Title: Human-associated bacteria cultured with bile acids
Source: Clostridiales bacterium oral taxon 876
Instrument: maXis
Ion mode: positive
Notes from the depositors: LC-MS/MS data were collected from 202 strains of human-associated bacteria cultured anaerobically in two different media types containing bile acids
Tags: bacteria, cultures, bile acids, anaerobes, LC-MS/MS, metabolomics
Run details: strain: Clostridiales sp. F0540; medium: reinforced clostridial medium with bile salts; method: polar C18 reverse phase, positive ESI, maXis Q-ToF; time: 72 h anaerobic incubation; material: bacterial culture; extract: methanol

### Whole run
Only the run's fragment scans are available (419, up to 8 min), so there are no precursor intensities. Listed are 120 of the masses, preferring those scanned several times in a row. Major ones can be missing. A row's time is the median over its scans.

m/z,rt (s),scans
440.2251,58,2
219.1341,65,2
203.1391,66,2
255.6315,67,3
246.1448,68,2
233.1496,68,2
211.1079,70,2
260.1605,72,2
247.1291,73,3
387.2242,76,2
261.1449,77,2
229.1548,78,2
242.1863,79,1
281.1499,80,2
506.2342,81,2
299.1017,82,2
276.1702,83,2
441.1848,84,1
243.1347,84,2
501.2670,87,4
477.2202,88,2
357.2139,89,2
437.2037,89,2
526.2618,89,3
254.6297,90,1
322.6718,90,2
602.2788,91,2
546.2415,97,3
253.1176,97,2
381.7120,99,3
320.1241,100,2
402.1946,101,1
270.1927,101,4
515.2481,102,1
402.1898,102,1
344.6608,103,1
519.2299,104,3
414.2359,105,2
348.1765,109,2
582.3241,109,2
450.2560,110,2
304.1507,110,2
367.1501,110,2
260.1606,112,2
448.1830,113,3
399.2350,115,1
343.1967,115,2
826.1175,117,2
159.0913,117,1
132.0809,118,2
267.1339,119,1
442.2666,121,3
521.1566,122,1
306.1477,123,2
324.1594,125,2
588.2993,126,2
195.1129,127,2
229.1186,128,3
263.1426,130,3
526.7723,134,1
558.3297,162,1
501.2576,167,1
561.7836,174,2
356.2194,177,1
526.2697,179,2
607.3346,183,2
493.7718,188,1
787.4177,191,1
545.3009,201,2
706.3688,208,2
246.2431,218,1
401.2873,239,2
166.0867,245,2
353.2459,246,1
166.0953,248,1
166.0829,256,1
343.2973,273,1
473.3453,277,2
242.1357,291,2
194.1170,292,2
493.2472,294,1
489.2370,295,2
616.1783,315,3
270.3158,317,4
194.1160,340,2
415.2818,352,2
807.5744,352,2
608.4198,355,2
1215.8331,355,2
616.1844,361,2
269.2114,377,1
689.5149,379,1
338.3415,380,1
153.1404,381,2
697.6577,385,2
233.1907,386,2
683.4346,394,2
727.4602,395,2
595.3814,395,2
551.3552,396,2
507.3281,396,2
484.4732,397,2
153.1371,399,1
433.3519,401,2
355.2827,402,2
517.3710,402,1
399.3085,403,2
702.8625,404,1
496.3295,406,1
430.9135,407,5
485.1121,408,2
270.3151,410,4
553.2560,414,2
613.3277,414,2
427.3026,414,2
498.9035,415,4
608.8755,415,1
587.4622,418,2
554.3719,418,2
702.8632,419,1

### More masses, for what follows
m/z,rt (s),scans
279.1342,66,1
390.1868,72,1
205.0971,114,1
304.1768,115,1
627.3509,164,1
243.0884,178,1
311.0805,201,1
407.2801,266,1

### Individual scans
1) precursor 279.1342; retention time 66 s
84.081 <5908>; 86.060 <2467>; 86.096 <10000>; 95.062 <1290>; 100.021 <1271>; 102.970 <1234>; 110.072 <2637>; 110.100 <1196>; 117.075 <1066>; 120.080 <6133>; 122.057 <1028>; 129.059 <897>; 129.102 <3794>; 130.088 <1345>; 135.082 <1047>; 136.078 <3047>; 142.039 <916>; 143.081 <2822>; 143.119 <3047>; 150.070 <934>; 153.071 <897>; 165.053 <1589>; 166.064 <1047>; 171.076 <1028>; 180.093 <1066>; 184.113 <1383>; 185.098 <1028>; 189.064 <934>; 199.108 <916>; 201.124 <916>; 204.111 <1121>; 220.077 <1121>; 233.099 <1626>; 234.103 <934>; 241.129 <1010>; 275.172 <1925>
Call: Likely tyrosyl-proline, NC(Cc1ccc(O)cc1)C(=O)N1CCCC1C(=O)O or a close isomer (C14H18N2O4, [M+H]+). Estimated probability 0.85. Class: Carboxylic acids and derivatives. A better scan would help confirm this.

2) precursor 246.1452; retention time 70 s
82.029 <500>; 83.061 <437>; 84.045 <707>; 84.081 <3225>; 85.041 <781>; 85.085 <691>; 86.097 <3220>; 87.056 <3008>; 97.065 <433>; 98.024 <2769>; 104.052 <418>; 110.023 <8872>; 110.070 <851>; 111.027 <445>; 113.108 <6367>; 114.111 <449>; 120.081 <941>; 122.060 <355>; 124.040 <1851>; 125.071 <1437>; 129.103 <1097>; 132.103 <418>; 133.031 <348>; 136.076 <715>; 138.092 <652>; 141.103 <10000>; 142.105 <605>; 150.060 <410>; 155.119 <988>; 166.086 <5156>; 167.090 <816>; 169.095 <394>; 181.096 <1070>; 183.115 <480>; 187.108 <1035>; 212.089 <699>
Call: Assigned product ions: 166.086 C9H12NO2+, 141.103 C7H13N2O+, 113.108 C6H13N2+, 110.023 C5H4NO2+. Tentatively Asn-Leu, CC(C)CC(NC(=O)C(N)CC(N)=O)C(=O)O or a related isomer (C10H19N3O4, [M+H]+). Estimated probability 0.63. Class: Carboxylic acids and derivatives.

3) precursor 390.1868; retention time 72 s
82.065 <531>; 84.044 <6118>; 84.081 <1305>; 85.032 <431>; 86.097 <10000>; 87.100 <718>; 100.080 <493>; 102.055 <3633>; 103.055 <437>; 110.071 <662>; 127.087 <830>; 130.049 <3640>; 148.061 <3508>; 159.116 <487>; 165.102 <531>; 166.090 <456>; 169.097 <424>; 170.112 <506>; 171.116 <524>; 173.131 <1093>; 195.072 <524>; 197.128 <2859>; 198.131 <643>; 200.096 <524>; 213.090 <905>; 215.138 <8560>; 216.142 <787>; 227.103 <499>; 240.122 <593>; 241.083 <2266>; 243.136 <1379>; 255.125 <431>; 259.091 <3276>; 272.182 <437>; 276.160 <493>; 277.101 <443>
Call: Fragments: 215.138 C10H19N2O3+, 148.061 C5H10NO4+, 130.049 C5H8NO3+, 102.055 C4H8NO2+, 86.097 C5H12N+, 84.044 C4H6NO+. Tentatively Glu-Leu-Glu, CC(C)CC(NC(=O)C(N)CCC(=O)O)C(=O)NC(CCC(=O)O)C(=O)O or a related isomer (C16H27N3O8, [M+H]+). Estimated probability 0.59. Class: Polypeptides.

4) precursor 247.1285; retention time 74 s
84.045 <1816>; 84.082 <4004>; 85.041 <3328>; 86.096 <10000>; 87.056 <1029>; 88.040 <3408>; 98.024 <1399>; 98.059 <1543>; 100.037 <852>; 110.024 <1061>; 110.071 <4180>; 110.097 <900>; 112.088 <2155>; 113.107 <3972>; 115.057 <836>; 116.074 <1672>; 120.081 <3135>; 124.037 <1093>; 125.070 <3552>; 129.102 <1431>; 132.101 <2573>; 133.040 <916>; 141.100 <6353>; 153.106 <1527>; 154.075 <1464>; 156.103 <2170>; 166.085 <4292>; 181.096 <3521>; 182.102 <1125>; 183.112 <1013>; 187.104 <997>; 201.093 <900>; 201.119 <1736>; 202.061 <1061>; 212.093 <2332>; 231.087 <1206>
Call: Neutral losses: CH2O2 + H2O to 183.112. Fragment formulas: 166.085 C9H12NO2+, 125.070 C6H9N2O+, 120.081 C8H10N+, 113.107 C6H13N2+, 88.040 C3H6NO2+, 86.096 C5H12N+. Likely aspartylleucine, CC(C)CC(NC(=O)C(N)CC(=O)O)C(=O)O or a close isomer (C10H18N2O5, [M+H]+). Estimated probability 0.78. Class: Carboxylic acids and derivatives.
Possible structures for C10H18N2O5 [M+H]+ (probability):
- aspartylleucine, CC(C)CC(NC(=O)C(N)CC(=O)O)C(=O)O 0.36
- Asp-Ile, CCC(C)C(NC(=O)C(N)CC(=O)O)C(=O)O 0.04
- other 0.60

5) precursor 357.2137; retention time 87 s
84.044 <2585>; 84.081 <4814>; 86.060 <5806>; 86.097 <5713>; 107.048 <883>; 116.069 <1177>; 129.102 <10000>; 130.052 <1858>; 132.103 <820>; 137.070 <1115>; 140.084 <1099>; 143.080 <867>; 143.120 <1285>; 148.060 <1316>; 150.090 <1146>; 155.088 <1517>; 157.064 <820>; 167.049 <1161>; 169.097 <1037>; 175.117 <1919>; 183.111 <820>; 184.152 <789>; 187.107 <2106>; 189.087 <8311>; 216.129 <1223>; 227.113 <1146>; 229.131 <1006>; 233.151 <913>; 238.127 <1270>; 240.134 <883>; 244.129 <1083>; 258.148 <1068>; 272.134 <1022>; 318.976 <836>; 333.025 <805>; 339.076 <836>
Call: Tentatively Ile-Pro-Gln, CCC(C)C(N)C(=O)N1CCCC1C(=O)NC(CCC(N)=O)C(=O)O or a related isomer (C16H28N4O5, [M+H]+). A better scan would help confirm this. Estimated probability 0.52.
Possible structures for C16H28N4O5 [M+H]+ (probability):
- Ile-Pro-Gln, CCC(C)C(N)C(=O)N1CCCC1C(=O)NC(CCC(N)=O)C(=O)O 0.31
- Leu-Pro-Gln, CC(C)CC(N)C(=O)N1CCCC1C(=O)NC(CCC(N)=O)C(=O)O 0.16
- other 0.53

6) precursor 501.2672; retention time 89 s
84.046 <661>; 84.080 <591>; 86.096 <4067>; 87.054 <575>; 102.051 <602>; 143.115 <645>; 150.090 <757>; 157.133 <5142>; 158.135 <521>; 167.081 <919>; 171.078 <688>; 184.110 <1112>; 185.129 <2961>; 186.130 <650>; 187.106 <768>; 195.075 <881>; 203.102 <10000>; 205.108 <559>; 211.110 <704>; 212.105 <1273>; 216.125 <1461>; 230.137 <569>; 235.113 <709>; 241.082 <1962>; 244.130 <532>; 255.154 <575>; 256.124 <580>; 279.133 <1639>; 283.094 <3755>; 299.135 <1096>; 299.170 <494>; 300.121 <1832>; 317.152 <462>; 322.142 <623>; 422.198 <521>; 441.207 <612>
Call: Assigned product ions: 203.102 C8H15N2O4+, 185.129 C9H17N2O2+, 157.133 C8H17N2O+, 86.096 C5H12N+. Ion C21H37N6O8+, likely [M+H]+ of C21H36N6O8; structure open. Estimated probability 0.96. Class: Polypeptides.
Possible structures for C21H36N6O8 [M+H]+ (probability):
- CC(C)CC(NC(=O)C(C)N)C(=O)NC(CC(N)=O)C(=O)N1CCCC1C(=O)NC(CO)C(=O)O (in silico) 0.10
- other 0.90

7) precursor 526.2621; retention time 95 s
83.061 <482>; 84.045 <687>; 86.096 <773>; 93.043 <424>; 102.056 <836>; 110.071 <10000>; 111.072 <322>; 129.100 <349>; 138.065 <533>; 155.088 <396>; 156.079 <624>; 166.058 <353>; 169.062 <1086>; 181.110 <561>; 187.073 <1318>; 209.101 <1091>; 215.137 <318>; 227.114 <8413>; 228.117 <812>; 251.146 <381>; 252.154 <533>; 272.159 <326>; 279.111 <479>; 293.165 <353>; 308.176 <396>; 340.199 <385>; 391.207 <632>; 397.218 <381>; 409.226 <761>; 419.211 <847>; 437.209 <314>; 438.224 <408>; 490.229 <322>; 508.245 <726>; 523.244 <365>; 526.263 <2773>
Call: Peaks explained: 227.114 C9H15N4O3+, 187.073 C8H7N6+, 110.071 C5H8N3+. Ion C22H36N7O8+, likely [M+H]+ of C22H35N7O8; structure open. Estimated probability 0.96. Class: Polypeptides.
Possible structures for C22H35N7O8 [M+H]+ (probability):
- CCC(C)C(NC(=O)CNC(=O)C(N)CCC(=O)O)C(=O)NC(Cc1cnc[nH]1)C(=O)NC(C)C(=O)O (in silico) 0.14
- CC(C)CC(NC(=O)CNC(=O)C(N)CCC(=O)O)C(=O)NC(Cc1cnc[nH]1)C(=O)NC(C)C(=O)O 0.08
- other 0.78

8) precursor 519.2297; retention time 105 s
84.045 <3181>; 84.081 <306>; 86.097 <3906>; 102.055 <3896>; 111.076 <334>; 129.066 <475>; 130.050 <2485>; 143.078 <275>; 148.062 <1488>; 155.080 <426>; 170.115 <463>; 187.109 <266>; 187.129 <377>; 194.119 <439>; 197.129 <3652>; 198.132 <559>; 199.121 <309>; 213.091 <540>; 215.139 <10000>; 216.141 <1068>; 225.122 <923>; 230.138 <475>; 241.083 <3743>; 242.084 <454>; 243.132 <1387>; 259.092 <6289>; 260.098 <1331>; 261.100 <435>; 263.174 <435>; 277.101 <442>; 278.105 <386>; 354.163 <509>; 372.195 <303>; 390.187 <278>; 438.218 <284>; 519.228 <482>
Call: Assigned product ions: 259.092 C10H15N2O6+, 215.139 C10H19N2O3+, 86.097 C5H12N+. Ion C21H35N4O11+, likely [M+H]+ of C21H34N4O11; structure open. Estimated probability 0.98. Class: Polypeptides.
Possible structures for C21H34N4O11 [M+H]+ (probability):
- CC(C)CC(NC(=O)C(N)CCC(=O)O)C(=O)NC(CCC(=O)O)C(=O)NC(CCC(=O)O)C(=O)O (in silico) 0.15
- other 0.85

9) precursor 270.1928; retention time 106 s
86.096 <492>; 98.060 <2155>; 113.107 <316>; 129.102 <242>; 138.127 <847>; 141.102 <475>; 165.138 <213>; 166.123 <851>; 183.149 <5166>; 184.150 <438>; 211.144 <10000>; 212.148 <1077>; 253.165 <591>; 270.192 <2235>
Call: Peaks explained: 211.144 C11H19N2O2+, 183.149 C10H19N2O+. Ion C12H24N5O2+, likely [M+H]+ of C12H23N5O2; structure open. Estimated probability 0.98. Class: Carboxylic acids and derivatives.
Possible structures for C12H23N5O2 [M+H]+ (probability):
- cyclo(L-Leu-Arg), CC(C)CC1NC(=O)C(CCCNC(=N)N)NC1=O 0.44
- CCC(C)C1NC(=O)C(CCCNC(=N)N)NC1=O (in silico) 0.07
- other 0.49

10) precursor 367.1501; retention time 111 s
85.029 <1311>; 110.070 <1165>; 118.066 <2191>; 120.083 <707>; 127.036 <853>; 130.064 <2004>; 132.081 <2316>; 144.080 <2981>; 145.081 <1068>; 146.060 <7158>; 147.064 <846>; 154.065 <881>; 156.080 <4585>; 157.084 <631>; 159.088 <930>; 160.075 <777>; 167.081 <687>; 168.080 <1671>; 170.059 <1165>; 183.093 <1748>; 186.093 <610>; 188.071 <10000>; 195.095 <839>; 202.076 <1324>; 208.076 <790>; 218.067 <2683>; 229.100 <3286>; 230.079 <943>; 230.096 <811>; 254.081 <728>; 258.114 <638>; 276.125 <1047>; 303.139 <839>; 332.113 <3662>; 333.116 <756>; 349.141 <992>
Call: Assigned ions: 188.071 C11H10NO2+, 146.060 C9H8NO+. Formula C17H22N2O7, ion [M+H]+. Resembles 1-beta-D-Glucopyranosyl-L-tryptophan (c1cccc2c(CC(N)C(=O)O)cn(C3OC(CO)C(O)C(O)C3O)c12) but not peak for peak; possibly an isomer. Class: Nucleoside and nucleotide analogues.

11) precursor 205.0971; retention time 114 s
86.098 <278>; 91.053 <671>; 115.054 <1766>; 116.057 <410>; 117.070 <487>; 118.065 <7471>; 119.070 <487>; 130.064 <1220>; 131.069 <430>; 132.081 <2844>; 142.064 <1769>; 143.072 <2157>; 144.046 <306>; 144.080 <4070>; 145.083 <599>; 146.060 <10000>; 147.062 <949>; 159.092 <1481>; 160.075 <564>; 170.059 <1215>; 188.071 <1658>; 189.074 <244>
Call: Assigned product ions: 146.060 C9H8NO+, 144.080 C10H10N+, 132.081 C9H10N+, 118.065 C8H8N+. C11H12N2O2, seen as [M+H]+. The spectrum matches Tryptophan, NC(Cc1c[nH]c2ccccc12)C(=O)O (MSI level 2). Compound class: Indoles and derivatives.

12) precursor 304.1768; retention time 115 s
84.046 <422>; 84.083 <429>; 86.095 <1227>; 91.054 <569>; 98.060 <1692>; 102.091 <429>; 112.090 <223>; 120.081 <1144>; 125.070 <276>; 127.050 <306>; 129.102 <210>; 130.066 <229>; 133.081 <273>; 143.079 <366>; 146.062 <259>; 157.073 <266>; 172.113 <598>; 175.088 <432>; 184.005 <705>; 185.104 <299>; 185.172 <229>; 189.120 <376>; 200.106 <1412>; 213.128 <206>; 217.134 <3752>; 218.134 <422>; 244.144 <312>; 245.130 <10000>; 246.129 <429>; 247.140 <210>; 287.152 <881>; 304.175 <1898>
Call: Likely N=C(N)NCCCC1NC(=O)C(Cc2ccccc2)NC1=O or a close isomer (C15H21N5O2, [M+H]+). Estimated probability 0.73. Class: Carboxylic acids and derivatives.

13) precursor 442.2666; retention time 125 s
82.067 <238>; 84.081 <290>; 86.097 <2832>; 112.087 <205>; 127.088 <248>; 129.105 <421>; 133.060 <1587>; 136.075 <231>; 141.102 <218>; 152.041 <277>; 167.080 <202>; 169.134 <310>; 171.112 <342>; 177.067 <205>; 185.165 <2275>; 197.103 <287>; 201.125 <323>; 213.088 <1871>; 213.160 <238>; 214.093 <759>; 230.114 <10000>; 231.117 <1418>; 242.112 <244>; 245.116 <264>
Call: Ion C20H36N5O6+, likely [M+H]+ of C20H35N5O6; structure open. Estimated probability 0.94.
Possible structures for C20H35N5O6 [M+H]+ (probability):
- CCC(C)C(N)C(=O)NC(C(=O)N1CCCC1C(=O)NC(CC(N)=O)C(=O)O)C(C)C (in silico) 0.10
- CC(C)CC(N)C(=O)NC(C(=O)N1CCCC1C(=O)NC(CC(N)=O)C(=O)O)C(C)C (in silico) 0.07
- other 0.83

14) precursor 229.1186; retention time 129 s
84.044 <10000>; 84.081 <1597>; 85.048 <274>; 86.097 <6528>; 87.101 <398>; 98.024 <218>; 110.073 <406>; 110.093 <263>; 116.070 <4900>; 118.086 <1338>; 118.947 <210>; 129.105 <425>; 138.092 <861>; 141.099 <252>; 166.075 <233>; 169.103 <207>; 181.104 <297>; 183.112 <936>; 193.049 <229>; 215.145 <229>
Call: Assigned product ions: 118.086 C5H12NO2+, 116.070 C5H10NO2+, 86.097 C5H12N+, 84.081 C5H10N+, 84.044 C4H6NO+. Ion C10H17N2O4+, likely [M+H]+ of C10H16N2O4; structure open. Estimated probability 0.77. Class: Carboxylic acids and derivatives.

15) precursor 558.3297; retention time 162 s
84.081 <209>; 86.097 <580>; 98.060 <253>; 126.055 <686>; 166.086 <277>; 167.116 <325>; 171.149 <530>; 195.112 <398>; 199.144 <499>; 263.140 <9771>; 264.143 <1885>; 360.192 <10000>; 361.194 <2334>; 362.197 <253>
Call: Fragments: 360.192 C19H26N3O4+, 263.140 C14H19N2O3+, 126.055 C6H8NO2+, 86.097 C5H12N+. Likely CC(C)C(N)C(=O)NC(C(=O)N1CCCC1C(=O)N1CCCC1C(=O)NC(Cc1ccccc1)C(=O)O)C(C)C or a close isomer (C29H43N5O6, [M+H]+). Estimated probability 0.78.

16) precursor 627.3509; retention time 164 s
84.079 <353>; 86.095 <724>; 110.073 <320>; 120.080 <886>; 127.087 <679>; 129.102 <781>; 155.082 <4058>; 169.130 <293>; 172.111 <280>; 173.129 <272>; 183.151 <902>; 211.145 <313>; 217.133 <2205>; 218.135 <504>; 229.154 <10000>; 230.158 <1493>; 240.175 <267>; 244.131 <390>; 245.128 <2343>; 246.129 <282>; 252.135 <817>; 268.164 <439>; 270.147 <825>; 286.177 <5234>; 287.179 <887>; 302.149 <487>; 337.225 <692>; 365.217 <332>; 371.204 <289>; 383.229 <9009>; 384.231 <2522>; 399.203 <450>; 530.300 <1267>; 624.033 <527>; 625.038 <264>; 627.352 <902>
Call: Peaks explained: 383.229 C18H31N4O5+, 286.177 C13H24N3O4+, 245.128 C14H17N2O2+, 229.154 C11H21N2O3+, 217.133 C13H17N2O+, 155.082 C7H11N2O2+. Likely Isoleucine, L-prolyl-phenylalanyl-prolylglycyl-prolyl-, CCC(C)C(NC(=O)C1CCCN1C(=O)CNC(=O)C1CCCN1C(=O)C(Cc1ccccc1)NC(=O)C1CCCN1)C(=O)O or a close isomer (C32H46N6O7, [M+H]+). Estimated probability 0.70.

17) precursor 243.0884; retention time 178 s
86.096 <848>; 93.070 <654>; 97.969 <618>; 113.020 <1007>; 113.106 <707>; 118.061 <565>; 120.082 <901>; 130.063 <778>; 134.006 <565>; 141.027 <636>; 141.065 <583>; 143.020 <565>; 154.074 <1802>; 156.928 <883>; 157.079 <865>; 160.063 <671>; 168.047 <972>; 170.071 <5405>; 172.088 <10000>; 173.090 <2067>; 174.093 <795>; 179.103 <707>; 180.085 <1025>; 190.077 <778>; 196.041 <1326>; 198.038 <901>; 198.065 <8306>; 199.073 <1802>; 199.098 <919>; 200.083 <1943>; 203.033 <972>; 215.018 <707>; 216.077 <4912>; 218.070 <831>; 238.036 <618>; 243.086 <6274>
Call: Neutral losses: HCN to 216.077, HNCO to 200.083. Fragment formulas: 172.088 C10H10N3+, 170.071 C10H8N3+. [M+H]+ of C12H10N4O2; best candidate, uncertain: lumichrome, Cc1cc2nc3[nH]c(=O)[nH]c(=O)c3nc2cc1C. Estimated probability 0.56.
Possible structures for C12H10N4O2 [M+H]+ (probability):
- lumichrome, Cc1cc2nc3[nH]c(=O)[nH]c(=O)c3nc2cc1C 0.56
- other 0.44

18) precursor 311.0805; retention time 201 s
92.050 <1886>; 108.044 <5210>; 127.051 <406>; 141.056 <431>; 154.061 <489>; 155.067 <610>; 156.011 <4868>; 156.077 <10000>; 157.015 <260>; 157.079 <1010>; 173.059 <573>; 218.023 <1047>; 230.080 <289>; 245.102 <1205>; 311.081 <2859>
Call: Likely Sulfadimethoxine, COc1cc(NS(=O)(=O)c2ccc(N)cc2)nc(OC)n1 (C12H14N4O4S, [M+H]+). Estimated probability 0.79.
Possible structures for C12H14N4O4S [M+H]+ (probability):
- Sulfadimethoxine, COc1cc(NS(=O)(=O)c2ccc(N)cc2)nc(OC)n1 0.79
- sulphamoprine, COc1cc(OC)nc(NS(=O)(=O)c2ccc(N)cc2)n1 0.09
- Sulfadoxine, COc1ncnc(NS(=O)(=O)c2ccc(N)cc2)c1OC 0.05
- other 0.07

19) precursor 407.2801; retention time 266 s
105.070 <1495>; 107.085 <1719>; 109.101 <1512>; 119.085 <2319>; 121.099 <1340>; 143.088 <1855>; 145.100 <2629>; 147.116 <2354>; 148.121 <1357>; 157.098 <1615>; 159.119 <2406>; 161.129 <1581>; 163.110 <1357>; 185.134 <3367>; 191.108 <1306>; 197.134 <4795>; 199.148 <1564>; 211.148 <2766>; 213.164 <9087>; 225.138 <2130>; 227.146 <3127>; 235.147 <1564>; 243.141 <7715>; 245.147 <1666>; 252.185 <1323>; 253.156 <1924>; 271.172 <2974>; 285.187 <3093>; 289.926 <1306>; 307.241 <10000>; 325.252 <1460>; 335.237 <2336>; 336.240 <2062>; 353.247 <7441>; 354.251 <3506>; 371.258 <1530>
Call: Neutral losses: 2 H2O to 371.258, 3 H2O to 353.247. Peaks explained: 353.247 C24H33O2+, 307.241 C23H31+, 213.164 C16H21+. Likely 3-alpha-7-beta-12-keto, CC(CCC(=O)O)C1CCC2C3C(O)CC4CC(O)CCC4(C)C3CC(=O)C12C (C24H38O5, [M+H]+). Estimated probability 0.77. Class: Steroids and steroid derivatives.
Possible structures for C24H38O5 [M+H]+ (probability):
- 3-alpha-7-beta-12-keto, CC(CCC(=O)O)C1CCC2C3C(O)CC4CC(O)CCC4(C)C3CC(=O)C12C 0.77
- CC(CCC(=O)O)C1CC(=O)C2C3CCC4CC(O)CCC4(C)C3CC(O)C12C 0.03
- other 0.20

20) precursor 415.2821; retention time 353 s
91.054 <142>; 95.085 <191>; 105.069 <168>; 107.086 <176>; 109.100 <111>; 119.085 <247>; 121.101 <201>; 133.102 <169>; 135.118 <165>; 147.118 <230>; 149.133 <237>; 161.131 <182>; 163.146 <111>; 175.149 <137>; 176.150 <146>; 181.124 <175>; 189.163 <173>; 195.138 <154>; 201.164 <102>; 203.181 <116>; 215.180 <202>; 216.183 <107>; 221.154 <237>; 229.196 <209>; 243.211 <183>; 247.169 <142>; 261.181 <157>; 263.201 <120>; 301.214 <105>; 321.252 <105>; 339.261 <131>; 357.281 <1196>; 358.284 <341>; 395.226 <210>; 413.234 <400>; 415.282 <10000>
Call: Peaks explained: 357.281 C24H37O2+, 221.154 C14H21O2+, 149.133 C11H17+, 119.085 C9H11+. [M+Na]+ of C24H40O4: ChenoDeoxyCholic acid, CC(CCC(=O)O)C1CCC2C3C(O)CC4CC(O)CCC4(C)C3CCC12C, or an isomer much like it. Estimated probability 0.93. Class: Steroids and steroid derivatives.

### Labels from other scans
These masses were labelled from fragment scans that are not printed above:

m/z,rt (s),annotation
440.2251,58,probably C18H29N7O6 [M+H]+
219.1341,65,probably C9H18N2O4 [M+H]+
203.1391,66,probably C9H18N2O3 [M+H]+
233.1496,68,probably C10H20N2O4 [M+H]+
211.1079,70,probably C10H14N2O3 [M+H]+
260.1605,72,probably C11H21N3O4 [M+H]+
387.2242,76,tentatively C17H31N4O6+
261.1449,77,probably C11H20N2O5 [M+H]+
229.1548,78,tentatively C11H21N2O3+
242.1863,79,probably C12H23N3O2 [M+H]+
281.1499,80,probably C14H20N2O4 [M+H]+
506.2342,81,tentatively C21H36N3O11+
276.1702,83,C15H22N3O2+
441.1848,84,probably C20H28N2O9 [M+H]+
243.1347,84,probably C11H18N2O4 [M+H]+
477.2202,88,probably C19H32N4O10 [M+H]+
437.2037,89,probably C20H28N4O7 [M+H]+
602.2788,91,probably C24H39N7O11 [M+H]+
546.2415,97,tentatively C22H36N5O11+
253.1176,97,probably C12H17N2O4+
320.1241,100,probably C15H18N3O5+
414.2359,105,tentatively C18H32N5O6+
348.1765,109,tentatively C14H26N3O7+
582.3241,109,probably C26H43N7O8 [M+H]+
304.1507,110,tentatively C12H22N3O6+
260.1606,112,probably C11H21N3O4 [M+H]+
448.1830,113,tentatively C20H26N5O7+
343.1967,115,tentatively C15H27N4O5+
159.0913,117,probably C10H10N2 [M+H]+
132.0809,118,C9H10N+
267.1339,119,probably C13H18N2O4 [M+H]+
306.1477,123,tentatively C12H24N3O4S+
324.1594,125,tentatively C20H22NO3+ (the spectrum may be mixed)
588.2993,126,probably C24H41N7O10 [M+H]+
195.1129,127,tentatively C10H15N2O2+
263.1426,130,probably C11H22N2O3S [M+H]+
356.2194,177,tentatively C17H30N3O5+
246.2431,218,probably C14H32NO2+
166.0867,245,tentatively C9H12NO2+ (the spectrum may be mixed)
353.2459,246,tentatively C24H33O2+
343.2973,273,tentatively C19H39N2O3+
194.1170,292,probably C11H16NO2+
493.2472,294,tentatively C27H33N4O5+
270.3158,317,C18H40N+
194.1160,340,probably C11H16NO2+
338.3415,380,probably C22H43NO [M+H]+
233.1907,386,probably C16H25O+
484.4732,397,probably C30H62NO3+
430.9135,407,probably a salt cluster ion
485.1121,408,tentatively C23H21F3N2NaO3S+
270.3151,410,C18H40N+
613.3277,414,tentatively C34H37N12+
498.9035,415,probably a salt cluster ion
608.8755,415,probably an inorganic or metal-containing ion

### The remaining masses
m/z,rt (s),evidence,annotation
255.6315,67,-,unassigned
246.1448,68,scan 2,"tentatively Asn-Leu or an isomer, C10H19N3O4 [M+H]+"
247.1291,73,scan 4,"likely aspartylleucine or an isomer, C10H18N2O5 [M+H]+"
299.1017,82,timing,probably [M+K]+ of the molecule that gives 261.1449 (C11H20N2O5)
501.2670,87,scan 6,probably C21H36N6O8 [M+H]+
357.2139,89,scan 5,"tentatively Ile-Pro-Gln or an isomer, C16H28N4O5 [M+H]+"
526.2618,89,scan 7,probably C22H35N7O8 [M+H]+
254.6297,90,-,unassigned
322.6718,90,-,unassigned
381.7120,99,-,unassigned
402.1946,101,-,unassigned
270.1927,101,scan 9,probably C12H23N5O2 [M+H]+
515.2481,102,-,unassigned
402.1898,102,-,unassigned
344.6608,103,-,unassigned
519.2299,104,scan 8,probably C21H34N4O11 [M+H]+
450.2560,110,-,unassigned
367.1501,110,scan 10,"tentatively 1-beta-D-Glucopyranosyl-L-tryptophan or an isomer, C17H22N2O7 [M+H]+"
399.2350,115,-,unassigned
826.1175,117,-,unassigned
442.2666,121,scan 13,probably C20H35N5O6 [M+H]+
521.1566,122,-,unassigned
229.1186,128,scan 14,probably C10H16N2O4 [M+H]+
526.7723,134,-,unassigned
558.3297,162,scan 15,"likely CC(C)C(N)C(=O)NC(C(=O)N1CCCC1C(=O)N1CCCC1C(=O)NC(Cc1ccccc1)C(=O)O)C(C)C or an isomer, C29H43N5O6 [M+H]+"
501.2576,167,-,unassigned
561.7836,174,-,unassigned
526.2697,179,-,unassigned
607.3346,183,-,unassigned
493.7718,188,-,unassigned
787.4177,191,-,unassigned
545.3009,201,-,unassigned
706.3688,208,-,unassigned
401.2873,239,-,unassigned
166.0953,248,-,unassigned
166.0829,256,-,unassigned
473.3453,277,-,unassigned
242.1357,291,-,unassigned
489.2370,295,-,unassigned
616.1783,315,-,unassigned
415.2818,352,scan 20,"ChenoDeoxyCholic acid or an isomer, C24H40O4 [M+Na]+"
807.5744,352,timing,probably [2M+Na]+ of the molecule that gives 415.2818 (ChenoDeoxyCholic acid or an isomer)
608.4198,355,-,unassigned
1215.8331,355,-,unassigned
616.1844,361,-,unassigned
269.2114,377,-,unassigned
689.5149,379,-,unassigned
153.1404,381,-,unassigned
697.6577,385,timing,probably [2M+Na]+ of the molecule that gives 338.3415 (C22H43NO)
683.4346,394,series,"probably a PEG-type polymer or detergent, one of a series with steps of C2H4O"
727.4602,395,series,"probably a PEG-type polymer or detergent, one of a series with steps of C2H4O"
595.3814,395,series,"probably a PEG-type polymer or detergent, one of a series with steps of C2H4O"
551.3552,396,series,"probably a PEG-type polymer or detergent, one of a series with steps of C2H4O"
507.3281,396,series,"probably a PEG-type polymer or detergent, one of a series with steps of C2H4O"
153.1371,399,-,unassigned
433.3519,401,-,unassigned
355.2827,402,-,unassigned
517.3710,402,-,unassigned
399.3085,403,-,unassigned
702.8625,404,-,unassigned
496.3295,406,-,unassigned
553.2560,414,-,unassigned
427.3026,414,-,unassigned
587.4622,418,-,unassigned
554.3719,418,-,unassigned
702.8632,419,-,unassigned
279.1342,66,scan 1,"likely tyrosyl-proline or an isomer, C14H18N2O4 [M+H]+"
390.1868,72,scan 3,"tentatively Glu-Leu-Glu or an isomer, C16H27N3O8 [M+H]+"
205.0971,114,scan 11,"putatively Tryptophan, C11H12N2O2 [M+H]+"
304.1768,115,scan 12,"likely N=C(N)NCCCC1NC(=O)C(Cc2ccccc2)NC1=O or an isomer, C15H21N5O2 [M+H]+"
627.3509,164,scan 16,"likely Isoleucine, L-prolyl-phenylalanyl-prolylglycyl-prolyl- or an isomer, C32H46N6O7 [M+H]+"
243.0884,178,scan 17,"tentatively lumichrome, C12H10N4O2 [M+H]+"
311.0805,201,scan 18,"likely Sulfadimethoxine, C12H14N4O4S [M+H]+, often an added standard"
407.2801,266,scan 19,"likely 3-alpha-7-beta-12-keto, C24H38O5 [M+H]+"

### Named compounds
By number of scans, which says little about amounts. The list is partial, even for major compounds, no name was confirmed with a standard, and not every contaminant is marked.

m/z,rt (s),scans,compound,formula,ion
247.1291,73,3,likely aspartylleucine or an isomer,C10H18N2O5,[M+H]+
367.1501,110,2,tentatively 1-beta-D-Glucopyranosyl-L-tryptophan or an isomer,C17H22N2O7,[M+H]+
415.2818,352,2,ChenoDeoxyCholic acid or an isomer,C24H40O4,[M+Na]+
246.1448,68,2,tentatively Asn-Leu or an isomer,C10H19N3O4,[M+H]+
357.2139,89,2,tentatively Ile-Pro-Gln or an isomer,C16H28N4O5,[M+H]+
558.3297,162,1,likely CC(C)C(N)C(=O)NC(C(=O)N1CCCC1C(=O)N1CCCC1C(=O)NC(Cc1ccccc1)C(=O)O)C(C)C or an isomer,C29H43N5O6,[M+H]+
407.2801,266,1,likely 3-alpha-7-beta-12-keto,C24H38O5,[M+H]+
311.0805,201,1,"likely Sulfadimethoxine, often an added standard",C12H14N4O4S,[M+H]+
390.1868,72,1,tentatively Glu-Leu-Glu or an isomer,C16H27N3O8,[M+H]+
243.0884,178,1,tentatively lumichrome,C12H10N4O2,[M+H]+
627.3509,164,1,"likely Isoleucine, L-prolyl-phenylalanyl-prolylglycyl-prolyl- or an isomer",C32H46N6O7,[M+H]+
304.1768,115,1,likely N=C(N)NCCCC1NC(=O)C(Cc2ccccc2)NC1=O or an isomer,C15H21N5O2,[M+H]+
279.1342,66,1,likely tyrosyl-proline or an isomer,C14H18N2O4,[M+H]+
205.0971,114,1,putatively Tryptophan,C11H12N2O2,[M+H]+